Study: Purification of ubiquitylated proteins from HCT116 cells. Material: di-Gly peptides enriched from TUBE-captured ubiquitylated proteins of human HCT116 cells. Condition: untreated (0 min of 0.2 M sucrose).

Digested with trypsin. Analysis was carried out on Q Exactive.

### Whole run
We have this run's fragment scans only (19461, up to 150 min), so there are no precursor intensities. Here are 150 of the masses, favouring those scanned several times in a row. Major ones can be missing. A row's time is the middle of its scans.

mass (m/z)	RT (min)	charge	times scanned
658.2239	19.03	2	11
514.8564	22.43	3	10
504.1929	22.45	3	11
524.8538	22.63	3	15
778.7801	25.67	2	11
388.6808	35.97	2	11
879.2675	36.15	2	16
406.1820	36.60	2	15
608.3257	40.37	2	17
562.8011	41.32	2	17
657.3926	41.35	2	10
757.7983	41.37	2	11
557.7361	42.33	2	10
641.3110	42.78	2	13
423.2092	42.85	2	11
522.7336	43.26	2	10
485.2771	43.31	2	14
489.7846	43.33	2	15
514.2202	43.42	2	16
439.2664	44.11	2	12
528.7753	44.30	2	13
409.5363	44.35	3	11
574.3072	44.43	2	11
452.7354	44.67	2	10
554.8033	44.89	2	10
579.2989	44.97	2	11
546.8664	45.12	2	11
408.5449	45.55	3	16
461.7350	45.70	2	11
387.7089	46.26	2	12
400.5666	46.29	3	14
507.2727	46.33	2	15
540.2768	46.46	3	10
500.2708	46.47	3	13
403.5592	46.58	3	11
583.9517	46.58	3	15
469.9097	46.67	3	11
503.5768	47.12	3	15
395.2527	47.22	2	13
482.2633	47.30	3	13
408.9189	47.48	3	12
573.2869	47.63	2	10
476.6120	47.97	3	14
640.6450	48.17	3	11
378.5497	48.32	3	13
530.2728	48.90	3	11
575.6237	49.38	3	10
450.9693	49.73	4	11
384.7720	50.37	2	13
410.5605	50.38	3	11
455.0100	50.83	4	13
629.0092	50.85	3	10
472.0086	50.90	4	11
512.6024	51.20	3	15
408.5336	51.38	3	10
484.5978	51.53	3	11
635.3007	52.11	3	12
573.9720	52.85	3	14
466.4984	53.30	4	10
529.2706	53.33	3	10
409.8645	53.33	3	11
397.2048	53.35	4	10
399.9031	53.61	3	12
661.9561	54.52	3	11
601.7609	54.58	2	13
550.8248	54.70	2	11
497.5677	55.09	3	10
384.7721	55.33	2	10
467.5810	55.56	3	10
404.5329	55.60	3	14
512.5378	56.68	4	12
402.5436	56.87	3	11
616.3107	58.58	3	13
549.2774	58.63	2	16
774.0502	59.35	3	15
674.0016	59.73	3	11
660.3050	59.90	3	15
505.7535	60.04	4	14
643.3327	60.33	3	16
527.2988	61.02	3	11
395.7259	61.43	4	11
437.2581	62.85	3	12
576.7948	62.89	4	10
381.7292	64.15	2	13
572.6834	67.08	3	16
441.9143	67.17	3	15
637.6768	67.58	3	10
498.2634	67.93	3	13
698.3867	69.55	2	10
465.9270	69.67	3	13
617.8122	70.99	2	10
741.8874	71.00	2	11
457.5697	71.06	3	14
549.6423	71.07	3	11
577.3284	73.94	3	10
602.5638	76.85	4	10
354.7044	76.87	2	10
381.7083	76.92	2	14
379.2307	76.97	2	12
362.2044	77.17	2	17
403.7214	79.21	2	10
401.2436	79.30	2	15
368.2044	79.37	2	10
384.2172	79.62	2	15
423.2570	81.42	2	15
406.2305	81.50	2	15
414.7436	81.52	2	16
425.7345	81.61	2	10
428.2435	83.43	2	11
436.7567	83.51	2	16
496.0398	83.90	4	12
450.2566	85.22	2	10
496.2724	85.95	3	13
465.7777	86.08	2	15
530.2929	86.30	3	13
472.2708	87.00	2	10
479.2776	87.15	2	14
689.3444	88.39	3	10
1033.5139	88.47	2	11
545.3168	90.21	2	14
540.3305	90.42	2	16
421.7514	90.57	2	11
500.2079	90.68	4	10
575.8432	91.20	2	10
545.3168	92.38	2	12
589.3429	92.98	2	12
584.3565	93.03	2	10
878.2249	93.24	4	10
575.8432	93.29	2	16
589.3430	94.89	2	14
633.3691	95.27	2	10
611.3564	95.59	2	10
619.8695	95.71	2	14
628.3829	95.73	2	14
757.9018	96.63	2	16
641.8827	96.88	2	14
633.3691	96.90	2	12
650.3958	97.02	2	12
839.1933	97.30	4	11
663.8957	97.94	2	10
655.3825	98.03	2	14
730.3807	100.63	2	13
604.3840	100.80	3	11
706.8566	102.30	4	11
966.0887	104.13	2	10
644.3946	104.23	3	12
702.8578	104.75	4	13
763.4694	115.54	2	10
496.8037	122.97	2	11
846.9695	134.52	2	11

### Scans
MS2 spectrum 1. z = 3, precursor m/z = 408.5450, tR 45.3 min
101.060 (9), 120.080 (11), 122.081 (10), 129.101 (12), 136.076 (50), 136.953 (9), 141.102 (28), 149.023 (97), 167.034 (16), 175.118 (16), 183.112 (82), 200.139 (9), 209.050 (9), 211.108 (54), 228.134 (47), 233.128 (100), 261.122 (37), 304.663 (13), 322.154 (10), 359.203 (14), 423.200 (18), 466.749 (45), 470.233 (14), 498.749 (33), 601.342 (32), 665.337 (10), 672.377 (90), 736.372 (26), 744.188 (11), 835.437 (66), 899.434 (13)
Marked peaks: 175.118 (y1), 322.154 (y2), 423.200 (y3), 665.337 (y4), 736.372 (y5), 899.434 (y6), 498.749 (y7^2), 228.134 (b2), 359.203 (y3-CH4SO), 601.342 (y4-CH4SO), 672.377 (y5-CH4SO), 835.437 (y6-CH4SO), 466.749 (y7-CH4SO^2), 211.108 (b2-NH3), 470.233 (b4-H2O), 200.139 (a2), 136.076 (Y immonium)
Call: LNPYAK(+114.04)TM(+15.99)R - confident
Protein: Large ribosomal subunit protein uL4 (RPL4, P36578)

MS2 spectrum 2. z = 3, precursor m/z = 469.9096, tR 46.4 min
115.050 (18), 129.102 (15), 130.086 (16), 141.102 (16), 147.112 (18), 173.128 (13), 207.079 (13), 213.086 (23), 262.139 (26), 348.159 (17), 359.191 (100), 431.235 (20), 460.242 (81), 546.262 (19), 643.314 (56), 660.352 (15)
Marked peaks: 147.112 (y1), 262.139 (y2), 359.191 (y3), 460.242 (y4), 660.352 (y6), 348.159 (b3), 129.102 (y1-H2O), 130.086 (y1-NH3), 207.079 (a2), 213.086 (int. PD)
Call: M(+15.99)SLK(+114.04)GTTVTPDK - confident
Protein: Proteasomal ubiquitin receptor ADRM1 (ADRM1, Q16186)

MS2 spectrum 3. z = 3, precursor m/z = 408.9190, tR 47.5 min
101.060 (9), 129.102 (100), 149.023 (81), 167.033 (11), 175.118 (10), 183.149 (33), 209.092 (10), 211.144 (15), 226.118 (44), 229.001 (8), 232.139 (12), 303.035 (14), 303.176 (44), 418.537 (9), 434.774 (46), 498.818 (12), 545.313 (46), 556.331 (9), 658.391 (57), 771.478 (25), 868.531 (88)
Marked peaks: 175.118 (y1), 232.139 (y2), 303.176 (y3), 545.313 (y4), 658.391 (y5), 771.478 (y6), 868.531 (y7), 434.774 (y7^2), 498.818 (y8^2), 556.331 (y9^2), 183.149 (int. PI-CO), 211.144 (int. PI)
Call: IDKPILK(+114.04)AGR - confident
Protein: Large ribosomal subunit protein uL2 (RPL8, P62917)

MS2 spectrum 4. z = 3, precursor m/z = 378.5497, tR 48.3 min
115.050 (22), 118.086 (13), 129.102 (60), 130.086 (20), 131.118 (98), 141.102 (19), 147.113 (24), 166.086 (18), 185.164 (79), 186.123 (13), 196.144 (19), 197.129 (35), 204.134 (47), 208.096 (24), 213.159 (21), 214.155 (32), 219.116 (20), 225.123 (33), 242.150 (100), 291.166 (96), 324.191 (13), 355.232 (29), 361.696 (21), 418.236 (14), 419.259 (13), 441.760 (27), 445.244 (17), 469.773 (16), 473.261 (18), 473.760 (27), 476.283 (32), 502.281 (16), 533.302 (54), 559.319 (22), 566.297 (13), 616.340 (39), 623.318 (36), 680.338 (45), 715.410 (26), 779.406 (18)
Marked peaks: 147.113 (y1), 204.134 (y2), 291.166 (y3), 533.302 (y4), 680.338 (y5), 779.406 (y6), 242.150 (b2), 355.232 (b3), 129.102 (y1-H2O), 130.086 (y1-NH3), 186.123 (y2-H2O), 616.340 (y5-CH4SO), 715.410 (y6-CH4SO), 225.123 (b2-NH3), 214.155 (a2)
Call: LQLVM(+15.99)K(+114.04)SGK - confident
Protein: Large ribosomal subunit protein eL30 (RPL30, P62888)

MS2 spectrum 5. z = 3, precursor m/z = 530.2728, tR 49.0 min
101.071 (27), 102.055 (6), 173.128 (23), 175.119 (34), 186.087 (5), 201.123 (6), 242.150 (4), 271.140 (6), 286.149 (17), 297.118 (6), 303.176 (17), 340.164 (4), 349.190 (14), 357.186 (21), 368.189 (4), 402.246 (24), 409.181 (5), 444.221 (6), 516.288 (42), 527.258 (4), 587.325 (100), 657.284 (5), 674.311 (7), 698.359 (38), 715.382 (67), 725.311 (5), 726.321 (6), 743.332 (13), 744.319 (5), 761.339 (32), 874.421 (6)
Marked peaks: 175.119 (y1), 303.176 (y2), 402.246 (y3), 516.288 (y4), 587.325 (y5), 715.382 (y6), 357.186 (b2), 444.221 (b3), 674.311 (b5), 761.339 (b6), 874.421 (b7), 286.149 (y2-NH3), 698.359 (y6-NH3), 340.164 (b2-NH3), 527.258 (b4-H2O), 657.284 (b5-NH3), 743.332 (b6-H2O), 744.319 (b6-NH3), 173.128 (int. SL-CO), 186.087 (int. AN), 201.123 (int. SL), 242.150 (int. LQ), 101.071 (Q immonium), 102.055 (E immonium)
Call: NK(+114.04)STESLQANVQR - confident
Protein: Large ribosomal subunit protein eL13 (RPL13, P26373)

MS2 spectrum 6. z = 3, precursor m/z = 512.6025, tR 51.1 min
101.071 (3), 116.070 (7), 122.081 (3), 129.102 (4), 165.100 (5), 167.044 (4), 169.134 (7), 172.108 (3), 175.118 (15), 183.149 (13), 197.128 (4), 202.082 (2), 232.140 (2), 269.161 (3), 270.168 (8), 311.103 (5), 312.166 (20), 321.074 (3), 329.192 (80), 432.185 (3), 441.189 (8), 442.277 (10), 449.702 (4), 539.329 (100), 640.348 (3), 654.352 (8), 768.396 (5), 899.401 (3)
Marked peaks: 175.118 (y1), 232.140 (y2), 329.192 (y3), 165.100 (y3^2), 442.277 (y4), 539.329 (y5), 270.168 (y5^2), 654.352 (y6), 197.128 (b2), 768.396 (b6), 312.166 (y3-NH3), 169.134 (a2), 101.071 (Q immonium)
Call: VPSK(+114.04)NQNDPLPGR - confident
Protein: Cold shock domain-containing protein E1 (CSDE1, O75534)

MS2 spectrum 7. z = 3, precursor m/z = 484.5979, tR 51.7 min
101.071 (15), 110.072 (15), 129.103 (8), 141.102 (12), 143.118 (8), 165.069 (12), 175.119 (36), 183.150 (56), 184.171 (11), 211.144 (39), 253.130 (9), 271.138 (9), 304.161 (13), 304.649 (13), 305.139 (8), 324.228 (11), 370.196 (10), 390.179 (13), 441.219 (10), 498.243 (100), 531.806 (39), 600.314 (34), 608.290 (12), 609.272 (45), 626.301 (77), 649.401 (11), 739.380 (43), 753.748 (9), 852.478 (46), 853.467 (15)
Marked peaks: 175.119 (y1), 304.161 (y2), 441.219 (y3), 498.243 (y4), 626.301 (y5), 739.380 (y6), 370.196 (y6^2), 852.478 (y7), 531.806 (y9^2), 390.179 (b2), 600.314 (b4), 608.290 (y5-H2O), 609.272 (y5-NH3), 304.649 (y5-H2O^2), 305.139 (y5-NH3^2), 649.401 (b5-CH4SO), 183.150 (int. PI-CO), 211.144 (int. PI), 324.228 (int. PIL), 101.071 (Q immonium), 110.072 (H immonium)
Call: M(+15.99)K(+114.04)PILLQGHER - confident
Protein: Eukaryotic translation initiation factor 3 subunit I (EIF3I, Q13347)

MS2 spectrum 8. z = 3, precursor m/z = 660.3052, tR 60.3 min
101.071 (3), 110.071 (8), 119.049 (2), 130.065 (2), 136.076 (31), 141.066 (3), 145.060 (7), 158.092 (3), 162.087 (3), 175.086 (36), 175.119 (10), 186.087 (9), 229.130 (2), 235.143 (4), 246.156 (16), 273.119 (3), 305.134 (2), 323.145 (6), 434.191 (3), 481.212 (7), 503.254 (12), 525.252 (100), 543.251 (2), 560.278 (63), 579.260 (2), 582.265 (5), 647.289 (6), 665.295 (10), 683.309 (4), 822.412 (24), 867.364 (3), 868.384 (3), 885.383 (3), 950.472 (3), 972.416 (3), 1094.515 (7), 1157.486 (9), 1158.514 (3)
Marked peaks: 175.119 (y1), 246.156 (y2), 503.254 (y5), 560.278 (y6), 822.412 (y8), 950.472 (y9), 1094.515 (y11), 186.087 (b2), 323.145 (b3), 481.212 (b5), 582.265 (b6), 683.309 (b7), 885.383 (b8), 972.416 (b9), 1157.486 (b11), 579.260 (b11^2), 867.364 (b17^2), 229.130 (y2-NH3), 543.251 (y6-NH3), 305.134 (b3-H2O), 665.295 (b7-H2O), 434.191 (b8-H2O^2), 158.092 (a2), 145.060 (int. SG), 273.119 (int. SGQ), 101.071 (Q immonium), 110.071 (H immonium), 136.076 (Y immonium)
Call: NAHSATTW(+15.99)SGQYVGGAEAR - fairly confident
Protein: Streptavidin (P22629, Streptomyces avidinii), a common contaminant

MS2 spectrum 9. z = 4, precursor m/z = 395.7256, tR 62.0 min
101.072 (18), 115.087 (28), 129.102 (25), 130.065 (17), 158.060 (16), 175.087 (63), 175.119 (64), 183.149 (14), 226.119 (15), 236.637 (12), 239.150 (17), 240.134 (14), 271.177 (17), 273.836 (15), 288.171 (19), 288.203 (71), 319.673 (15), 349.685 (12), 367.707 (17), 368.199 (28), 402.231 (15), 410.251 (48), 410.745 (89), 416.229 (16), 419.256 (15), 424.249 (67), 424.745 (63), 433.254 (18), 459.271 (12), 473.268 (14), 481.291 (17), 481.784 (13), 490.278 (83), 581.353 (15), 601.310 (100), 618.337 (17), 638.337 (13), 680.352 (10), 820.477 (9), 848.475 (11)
Marked peaks: 175.119 (y1), 288.203 (y2), 490.278 (y3), 618.337 (y4), 433.254 (b7^2), 481.784 (b8^2), 271.177 (y2-NH3), 601.310 (y4-NH3), 349.685 (y5-NH3^2), 239.150 (b2-H2O), 240.134 (b2-NH3), 638.337 (b5-NH3), 319.673 (b5-NH3^2), 367.707 (b6-H2O^2), 848.475 (b7-NH3), 424.249 (b7-H2O^2), 424.745 (b7-NH3^2), 473.268 (b8-NH3^2), 101.072 (a1), 226.119 (int. PQ), 481.291 (int. NRPI)
Call: QKQNRPIPQW(+15.99)IR - tentative
Protein: Putative ribosomal protein eL39-like 5 (RPL39P5, Q59GN2) (or a close relative), if the peptide is right

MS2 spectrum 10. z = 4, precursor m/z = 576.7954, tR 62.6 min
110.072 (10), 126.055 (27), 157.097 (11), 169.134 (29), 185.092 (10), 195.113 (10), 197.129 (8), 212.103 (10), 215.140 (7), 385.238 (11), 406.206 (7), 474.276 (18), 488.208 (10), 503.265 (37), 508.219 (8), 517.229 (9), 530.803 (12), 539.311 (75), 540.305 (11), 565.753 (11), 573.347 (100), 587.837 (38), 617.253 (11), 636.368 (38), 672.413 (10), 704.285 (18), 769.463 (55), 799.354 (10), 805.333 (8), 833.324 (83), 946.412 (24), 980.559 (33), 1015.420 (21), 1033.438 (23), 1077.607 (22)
Marked peaks: 474.276 (y3), 573.347 (y4), 672.413 (y5), 769.463 (y6), 385.238 (y6^2), 980.559 (y8), 1077.607 (y9), 539.311 (y9^2), 587.837 (y10^2), 636.368 (y11^2), 704.285 (b6), 833.324 (b7), 946.412 (b8), 1033.438 (b9), 517.229 (b9^2), 565.753 (b10^2), 530.803 (y9-NH3^2), 1015.420 (b9-H2O), 508.219 (b9-H2O^2), 805.333 (a7), 157.097 (int. SP-CO), 169.134 (int. PV-CO), 185.092 (int. SP), 195.113 (int. PP), 197.129 (int. PV), 212.103 (int. PN), 406.206 (int. PPPN), 488.208 (int. DSRE)
Call: TDSREDEISPPPPNPVVK(+114.04)GR - confident
Protein: cAMP-dependent protein kinase type I-alpha regulatory subunit (PRKAR1A, P10644)

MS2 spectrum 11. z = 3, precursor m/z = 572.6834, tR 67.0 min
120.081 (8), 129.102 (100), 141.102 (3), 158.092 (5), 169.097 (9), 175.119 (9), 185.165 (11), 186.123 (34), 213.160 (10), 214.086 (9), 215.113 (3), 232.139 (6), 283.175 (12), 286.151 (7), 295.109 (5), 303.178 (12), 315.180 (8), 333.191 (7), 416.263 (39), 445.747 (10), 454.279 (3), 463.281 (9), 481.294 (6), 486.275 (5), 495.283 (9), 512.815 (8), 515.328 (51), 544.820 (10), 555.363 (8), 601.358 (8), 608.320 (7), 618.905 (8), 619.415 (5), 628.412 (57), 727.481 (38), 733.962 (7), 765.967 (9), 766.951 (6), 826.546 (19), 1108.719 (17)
Marked peaks: 175.119 (y1), 232.139 (y2), 303.178 (y3), 416.263 (y4), 515.328 (y5), 628.412 (y6), 727.481 (y7), 826.546 (y8), 1108.719 (y11), 618.905 (y12^2), 765.967 (y14^2), 186.123 (b2), 333.191 (b3), 608.320 (b5), 445.747 (b8^2), 495.283 (b9^2), 544.820 (b10^2), 601.358 (b11^2), 158.092 (y1-NH3), 215.113 (y2-NH3), 286.151 (y3-NH3), 733.962 (y14-CH4SO^2), 169.097 (b2-NH3), 315.180 (b3-H2O), 486.275 (b9-H2O^2), 185.165 (int. VL-CO), 213.160 (int. VL), 283.175 (int. KPG), 295.109 (int. FM(+15.99)), 120.081 (F immonium)
Call: GKFM(+15.99)KPGKVVLVLAGR - confident
Protein: Large ribosomal subunit protein eL27 (RPL27, P61353)

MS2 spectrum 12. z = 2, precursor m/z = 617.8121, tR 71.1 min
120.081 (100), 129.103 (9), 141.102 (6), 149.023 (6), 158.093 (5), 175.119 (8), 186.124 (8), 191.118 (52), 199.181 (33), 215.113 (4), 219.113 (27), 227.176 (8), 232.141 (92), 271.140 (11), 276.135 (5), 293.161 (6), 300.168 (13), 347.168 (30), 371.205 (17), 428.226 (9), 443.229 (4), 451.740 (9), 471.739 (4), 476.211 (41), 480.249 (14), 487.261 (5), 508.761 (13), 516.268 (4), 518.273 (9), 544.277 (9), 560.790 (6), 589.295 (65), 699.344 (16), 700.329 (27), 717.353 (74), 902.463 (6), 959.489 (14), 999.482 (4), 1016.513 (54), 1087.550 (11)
Marked peaks: 175.119 (y1), 232.141 (y2), 347.168 (y3), 476.211 (y4), 589.295 (y5), 717.353 (y6), 959.489 (y7), 480.249 (y7^2), 1016.513 (y8), 508.761 (y8^2), 1087.550 (y9), 544.277 (y9^2), 219.113 (b2), 276.135 (b3), 518.273 (b4), 158.093 (y1-NH3), 215.113 (y2-NH3), 699.344 (y6-H2O), 700.329 (y6-NH3), 471.739 (y7-NH3^2), 999.482 (y8-NH3), 371.205 (b6-H2O^2), 191.118 (a2), 300.168 (int. GK(+114.04)), 428.226 (int. GK(+114.04)Q), 120.081 (F immonium)
Call: FAGK(+114.04)QLEDGR - confident
Protein: Ubiquitin-ribosomal protein eS31 fusion protein (RPS27A, P62979) (or a close relative)

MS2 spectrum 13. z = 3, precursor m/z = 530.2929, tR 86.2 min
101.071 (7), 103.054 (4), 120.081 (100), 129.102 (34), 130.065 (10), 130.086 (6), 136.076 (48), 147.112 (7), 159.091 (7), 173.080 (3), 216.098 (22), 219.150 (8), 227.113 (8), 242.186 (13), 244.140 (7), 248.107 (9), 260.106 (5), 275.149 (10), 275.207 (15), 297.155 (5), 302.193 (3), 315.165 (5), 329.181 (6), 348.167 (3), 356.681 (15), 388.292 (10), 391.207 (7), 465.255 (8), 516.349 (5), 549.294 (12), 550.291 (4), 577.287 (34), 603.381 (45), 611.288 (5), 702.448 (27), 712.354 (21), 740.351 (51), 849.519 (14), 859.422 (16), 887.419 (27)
Marked peaks: 147.112 (y1), 275.207 (y2), 388.292 (y3), 516.349 (y4), 603.381 (y5), 302.193 (y5^2), 702.448 (y6), 849.519 (y7), 244.140 (b2), 391.207 (b3), 577.287 (b4), 740.351 (b5), 887.419 (b6), 129.102 (y1-H2O), 130.086 (y1-NH3), 227.113 (b2-NH3), 549.294 (a4), 712.354 (a5), 859.422 (a6), 216.098 (int. SQ), 242.186 (int. LK), 297.155 (int. VSQ-H2O), 315.165 (int. VSQ), 329.181 (int. SQL), 101.071 (Q immonium), 120.081 (F immonium), 136.076 (Y immonium), 159.091 (W immonium)
Call: SRFWYFVSQLKK - confident
Protein: Large ribosomal subunit protein eL20 (RPL18A, Q02543)

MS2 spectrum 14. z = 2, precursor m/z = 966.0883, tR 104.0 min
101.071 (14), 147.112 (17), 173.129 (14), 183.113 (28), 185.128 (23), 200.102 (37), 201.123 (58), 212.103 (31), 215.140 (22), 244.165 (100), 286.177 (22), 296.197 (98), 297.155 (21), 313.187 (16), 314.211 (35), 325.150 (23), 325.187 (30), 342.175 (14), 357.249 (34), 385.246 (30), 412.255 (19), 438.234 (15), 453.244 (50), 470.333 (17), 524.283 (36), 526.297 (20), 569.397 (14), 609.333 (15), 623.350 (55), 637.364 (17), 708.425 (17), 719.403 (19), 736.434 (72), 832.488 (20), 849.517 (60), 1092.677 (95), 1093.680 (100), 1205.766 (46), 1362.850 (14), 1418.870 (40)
Marked peaks: 147.112 (y1), 244.165 (y2), 357.249 (y3), 470.333 (y4), 569.397 (y5), 1092.677 (y10), 1205.766 (y11), 1418.870 (y14), 201.123 (b2), 314.211 (b3), 385.246 (b4), 183.113 (b2-H2O), 296.197 (b3-H2O), 609.333 (b7-H2O), 173.129 (a2), 185.128 (int. IA), 200.102 (int. AQ), 212.103 (int. PN), 215.140 (int. TI), 286.177 (int. TIA), 313.187 (int. IAQ), 325.187 (int. LPN), 342.175 (int. QGGV), 412.255 (int. IQAV), 453.244 (int. PNIQ), 524.283 (int. PNIQA), 623.350 (int. PNIQAV), 101.071 (Q immonium), 1093.680 (y10 M+1)
Call: VTIAQGGVLPNIQAVLLPK - confident
Protein: Histone H2A type 1-D (H2AC7, P20671) (or a close relative)

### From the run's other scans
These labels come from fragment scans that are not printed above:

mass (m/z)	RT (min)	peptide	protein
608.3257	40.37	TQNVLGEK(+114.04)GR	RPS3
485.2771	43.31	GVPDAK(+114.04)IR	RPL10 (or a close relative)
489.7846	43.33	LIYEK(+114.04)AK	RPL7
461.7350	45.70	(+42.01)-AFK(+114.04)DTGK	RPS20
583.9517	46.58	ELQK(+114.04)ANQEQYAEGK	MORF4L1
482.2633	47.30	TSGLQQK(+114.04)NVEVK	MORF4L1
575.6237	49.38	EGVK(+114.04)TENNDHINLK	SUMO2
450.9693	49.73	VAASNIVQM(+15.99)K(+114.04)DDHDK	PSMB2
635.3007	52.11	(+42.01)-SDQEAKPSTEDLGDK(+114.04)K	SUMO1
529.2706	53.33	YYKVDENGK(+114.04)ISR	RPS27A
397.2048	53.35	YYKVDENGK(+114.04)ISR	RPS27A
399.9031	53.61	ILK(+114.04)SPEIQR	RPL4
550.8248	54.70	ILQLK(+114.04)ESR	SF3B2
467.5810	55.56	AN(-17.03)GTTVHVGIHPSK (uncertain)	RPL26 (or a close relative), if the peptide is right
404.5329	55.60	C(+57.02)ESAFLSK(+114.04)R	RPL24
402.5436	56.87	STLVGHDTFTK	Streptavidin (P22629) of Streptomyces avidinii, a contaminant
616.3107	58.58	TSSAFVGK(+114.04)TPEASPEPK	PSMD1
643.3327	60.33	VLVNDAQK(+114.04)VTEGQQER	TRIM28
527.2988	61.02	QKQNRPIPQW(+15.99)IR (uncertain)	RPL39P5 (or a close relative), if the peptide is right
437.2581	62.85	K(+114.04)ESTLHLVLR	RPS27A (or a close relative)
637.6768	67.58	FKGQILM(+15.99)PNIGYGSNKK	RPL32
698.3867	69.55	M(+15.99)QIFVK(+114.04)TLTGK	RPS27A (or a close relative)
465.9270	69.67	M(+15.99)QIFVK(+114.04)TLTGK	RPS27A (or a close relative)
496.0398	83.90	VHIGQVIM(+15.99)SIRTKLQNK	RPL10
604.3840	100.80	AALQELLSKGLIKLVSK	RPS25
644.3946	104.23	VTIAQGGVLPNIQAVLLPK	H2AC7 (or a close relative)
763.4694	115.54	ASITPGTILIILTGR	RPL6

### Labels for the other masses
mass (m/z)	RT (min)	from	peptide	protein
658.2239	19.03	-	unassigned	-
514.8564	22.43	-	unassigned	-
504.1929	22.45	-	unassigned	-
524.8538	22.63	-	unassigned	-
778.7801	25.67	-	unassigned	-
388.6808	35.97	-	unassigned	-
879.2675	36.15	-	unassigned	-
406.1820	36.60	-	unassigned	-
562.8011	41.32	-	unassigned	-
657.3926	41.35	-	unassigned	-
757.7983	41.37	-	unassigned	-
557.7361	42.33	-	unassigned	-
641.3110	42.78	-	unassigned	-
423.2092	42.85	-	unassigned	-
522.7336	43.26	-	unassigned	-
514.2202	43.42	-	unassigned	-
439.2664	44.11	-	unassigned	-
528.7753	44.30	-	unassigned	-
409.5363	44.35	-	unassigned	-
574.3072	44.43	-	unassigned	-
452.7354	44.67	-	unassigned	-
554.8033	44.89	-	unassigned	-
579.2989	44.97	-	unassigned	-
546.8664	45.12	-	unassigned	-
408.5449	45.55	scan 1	LNPYAK(+114.04)TM(+15.99)R	RPL4
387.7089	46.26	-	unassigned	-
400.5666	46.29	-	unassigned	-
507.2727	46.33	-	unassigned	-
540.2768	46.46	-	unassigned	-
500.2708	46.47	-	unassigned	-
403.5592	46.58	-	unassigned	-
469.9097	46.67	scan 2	M(+15.99)SLK(+114.04)GTTVTPDK	ADRM1
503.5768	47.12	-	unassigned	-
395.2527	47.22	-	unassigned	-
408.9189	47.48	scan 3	IDKPILK(+114.04)AGR	RPL8
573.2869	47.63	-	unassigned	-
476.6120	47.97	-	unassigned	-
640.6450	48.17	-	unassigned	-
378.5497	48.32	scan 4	LQLVM(+15.99)K(+114.04)SGK	RPL30
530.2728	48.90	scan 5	NK(+114.04)STESLQANVQR	RPL13
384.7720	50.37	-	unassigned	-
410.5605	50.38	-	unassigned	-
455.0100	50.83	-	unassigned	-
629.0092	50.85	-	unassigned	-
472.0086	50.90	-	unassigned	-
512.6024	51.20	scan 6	VPSK(+114.04)NQNDPLPGR	CSDE1
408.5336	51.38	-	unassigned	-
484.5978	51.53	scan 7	M(+15.99)K(+114.04)PILLQGHER	EIF3I
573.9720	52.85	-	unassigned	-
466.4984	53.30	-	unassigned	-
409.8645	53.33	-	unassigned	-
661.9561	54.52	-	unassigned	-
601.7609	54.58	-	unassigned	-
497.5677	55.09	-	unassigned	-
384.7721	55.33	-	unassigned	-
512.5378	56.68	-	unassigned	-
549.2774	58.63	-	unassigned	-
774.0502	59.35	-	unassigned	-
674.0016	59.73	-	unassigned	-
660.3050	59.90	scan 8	NAHSATTW(+15.99)SGQYVGGAEAR	Streptavidin (P22629) of Streptomyces avidinii, a contaminant
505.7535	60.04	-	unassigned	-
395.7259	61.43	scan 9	QKQNRPIPQW(+15.99)IR (only a guess)	RPL39P5 (or a close relative), if the peptide is right
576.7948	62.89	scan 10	TDSREDEISPPPPNPVVK(+114.04)GR	PRKAR1A
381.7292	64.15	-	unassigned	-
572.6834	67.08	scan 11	GKFM(+15.99)KPGKVVLVLAGR	RPL27
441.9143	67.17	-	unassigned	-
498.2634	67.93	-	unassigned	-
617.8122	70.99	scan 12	FAGK(+114.04)QLEDGR	RPS27A (or a close relative)
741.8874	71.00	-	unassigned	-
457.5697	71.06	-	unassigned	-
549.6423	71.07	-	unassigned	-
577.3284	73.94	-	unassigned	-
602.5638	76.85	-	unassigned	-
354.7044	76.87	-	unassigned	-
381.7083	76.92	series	probably an ethoxylated polymer, in a series with steps of C2H4O	-
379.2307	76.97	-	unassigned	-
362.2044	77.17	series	probably an ethoxylated polymer, in a series with steps of C2H4O	-
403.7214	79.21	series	probably an ethoxylated polymer, in a series with steps of C2H4O	-
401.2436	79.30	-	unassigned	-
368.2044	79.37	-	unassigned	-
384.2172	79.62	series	probably an ethoxylated polymer, in a series with steps of C2H4O	-
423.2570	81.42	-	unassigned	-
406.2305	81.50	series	probably an ethoxylated polymer, in a series with steps of C2H4O	-
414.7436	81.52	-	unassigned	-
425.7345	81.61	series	probably an ethoxylated polymer, in a series with steps of C2H4O	-
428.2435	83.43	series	probably an ethoxylated polymer, in a series with steps of C2H4O	-
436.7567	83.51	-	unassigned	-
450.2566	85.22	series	probably an ethoxylated polymer, in a series with steps of C2H4O	-
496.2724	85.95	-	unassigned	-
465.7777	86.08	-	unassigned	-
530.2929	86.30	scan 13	SRFWYFVSQLKK	RPL18A
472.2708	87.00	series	probably an ethoxylated polymer, in a series with steps of C2H4O	-
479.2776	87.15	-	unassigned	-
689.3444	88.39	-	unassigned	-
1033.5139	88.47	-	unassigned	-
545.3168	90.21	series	probably an ethoxylated polymer, in a series with steps of C2H4O	-
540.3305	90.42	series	probably an ethoxylated polymer, in a series with steps of C2H4O	-
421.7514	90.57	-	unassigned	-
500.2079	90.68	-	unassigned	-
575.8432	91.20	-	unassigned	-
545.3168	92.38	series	probably an ethoxylated polymer, in a series with steps of C2H4O	-
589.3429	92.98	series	probably an ethoxylated polymer, in a series with steps of C2H4O	-
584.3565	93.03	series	probably an ethoxylated polymer, in a series with steps of C2H4O	-
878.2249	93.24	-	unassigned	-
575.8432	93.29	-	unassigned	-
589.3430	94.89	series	probably an ethoxylated polymer, in a series with steps of C2H4O	-
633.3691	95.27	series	probably an ethoxylated polymer, in a series with steps of C2H4O	-
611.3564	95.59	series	probably an ethoxylated polymer, in a series with steps of C2H4O	-
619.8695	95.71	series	probably an ethoxylated polymer, in a series with steps of C2H4O	-
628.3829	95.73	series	probably an ethoxylated polymer, in a series with steps of C2H4O	-
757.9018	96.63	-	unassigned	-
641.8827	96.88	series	probably an ethoxylated polymer, in a series with steps of C2H4O	-
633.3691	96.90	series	probably an ethoxylated polymer, in a series with steps of C2H4O	-
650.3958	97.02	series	probably an ethoxylated polymer, in a series with steps of C2H4O	-
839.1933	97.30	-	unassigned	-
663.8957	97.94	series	probably an ethoxylated polymer, in a series with steps of C2H4O	-
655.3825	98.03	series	probably an ethoxylated polymer, in a series with steps of C2H4O	-
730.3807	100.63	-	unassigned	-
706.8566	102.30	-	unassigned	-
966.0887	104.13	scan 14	VTIAQGGVLPNIQAVLLPK	H2AC7 (or a close relative)
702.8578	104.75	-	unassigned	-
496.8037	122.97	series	probably an ethoxylated polymer, in a series with steps of C2H4O	-
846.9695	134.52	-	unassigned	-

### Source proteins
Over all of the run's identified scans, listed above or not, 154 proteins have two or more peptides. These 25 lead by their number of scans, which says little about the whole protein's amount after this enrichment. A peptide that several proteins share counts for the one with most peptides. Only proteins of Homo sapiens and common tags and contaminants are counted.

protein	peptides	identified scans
Ubiquitin-ribosomal protein eS31 fusion protein (RPS27A, P62979)	27	1167
Large ribosomal subunit protein eL6 (RPL6, Q02878)	16	119
Small ribosomal subunit protein uS3 (RPS3, P23396)	9	114
Large ribosomal subunit protein uL15 (RPL27A, P46776)	13	89
Large ribosomal subunit protein eL27 (RPL27, P61353)	11	80
Large ribosomal subunit protein eL19 (RPL19, P84098)	10	65
Large ribosomal subunit protein eL24 (RPL24, P83731)	11	61
Large ribosomal subunit protein uL30 (RPL7, P18124)	14	55
Histone H1.2 (H1-2, P16403)	14	55
Large ribosomal subunit protein uL4 (RPL4, P36578)	10	48
Putative ribosomal protein eL39-like 5 (RPL39P5, Q59GN2) (or a close relative)	3	46
Large ribosomal subunit protein uL16 (RPL10, P27635)	6	42
Large ribosomal subunit protein eL20 (RPL18A, Q02543)	5	41
Histone H2A type 1-D (H2AC7, P20671) (or a close relative)	8	40
Large ribosomal subunit protein eL32 (RPL32, P62910)	5	40
Large ribosomal subunit protein eL18 (RPL18, Q07020)	8	36
Streptavidin (P22629, Streptomyces avidinii), a common contaminant	4	34
Large ribosomal subunit protein eL30 (RPL30, P62888)	4	32
Large ribosomal subunit protein eL29 (RPL29, P47914)	7	29
Ubiquitin-like FUBI-ribosomal protein eS30 fusion protein (FAU, P62861)	4	29
Large ribosomal subunit protein uL13 (RPL13A, P40429)	9	28
Large ribosomal subunit protein eL8 (RPL7A, P62424)	8	26
Large ribosomal subunit protein eL13 (RPL13, P26373)	8	26
Small ubiquitin-related modifier 2 (SUMO2, P61956)	4	26
Mortality factor 4-like protein 1 (MORF4L1, Q9UBU8)	4	25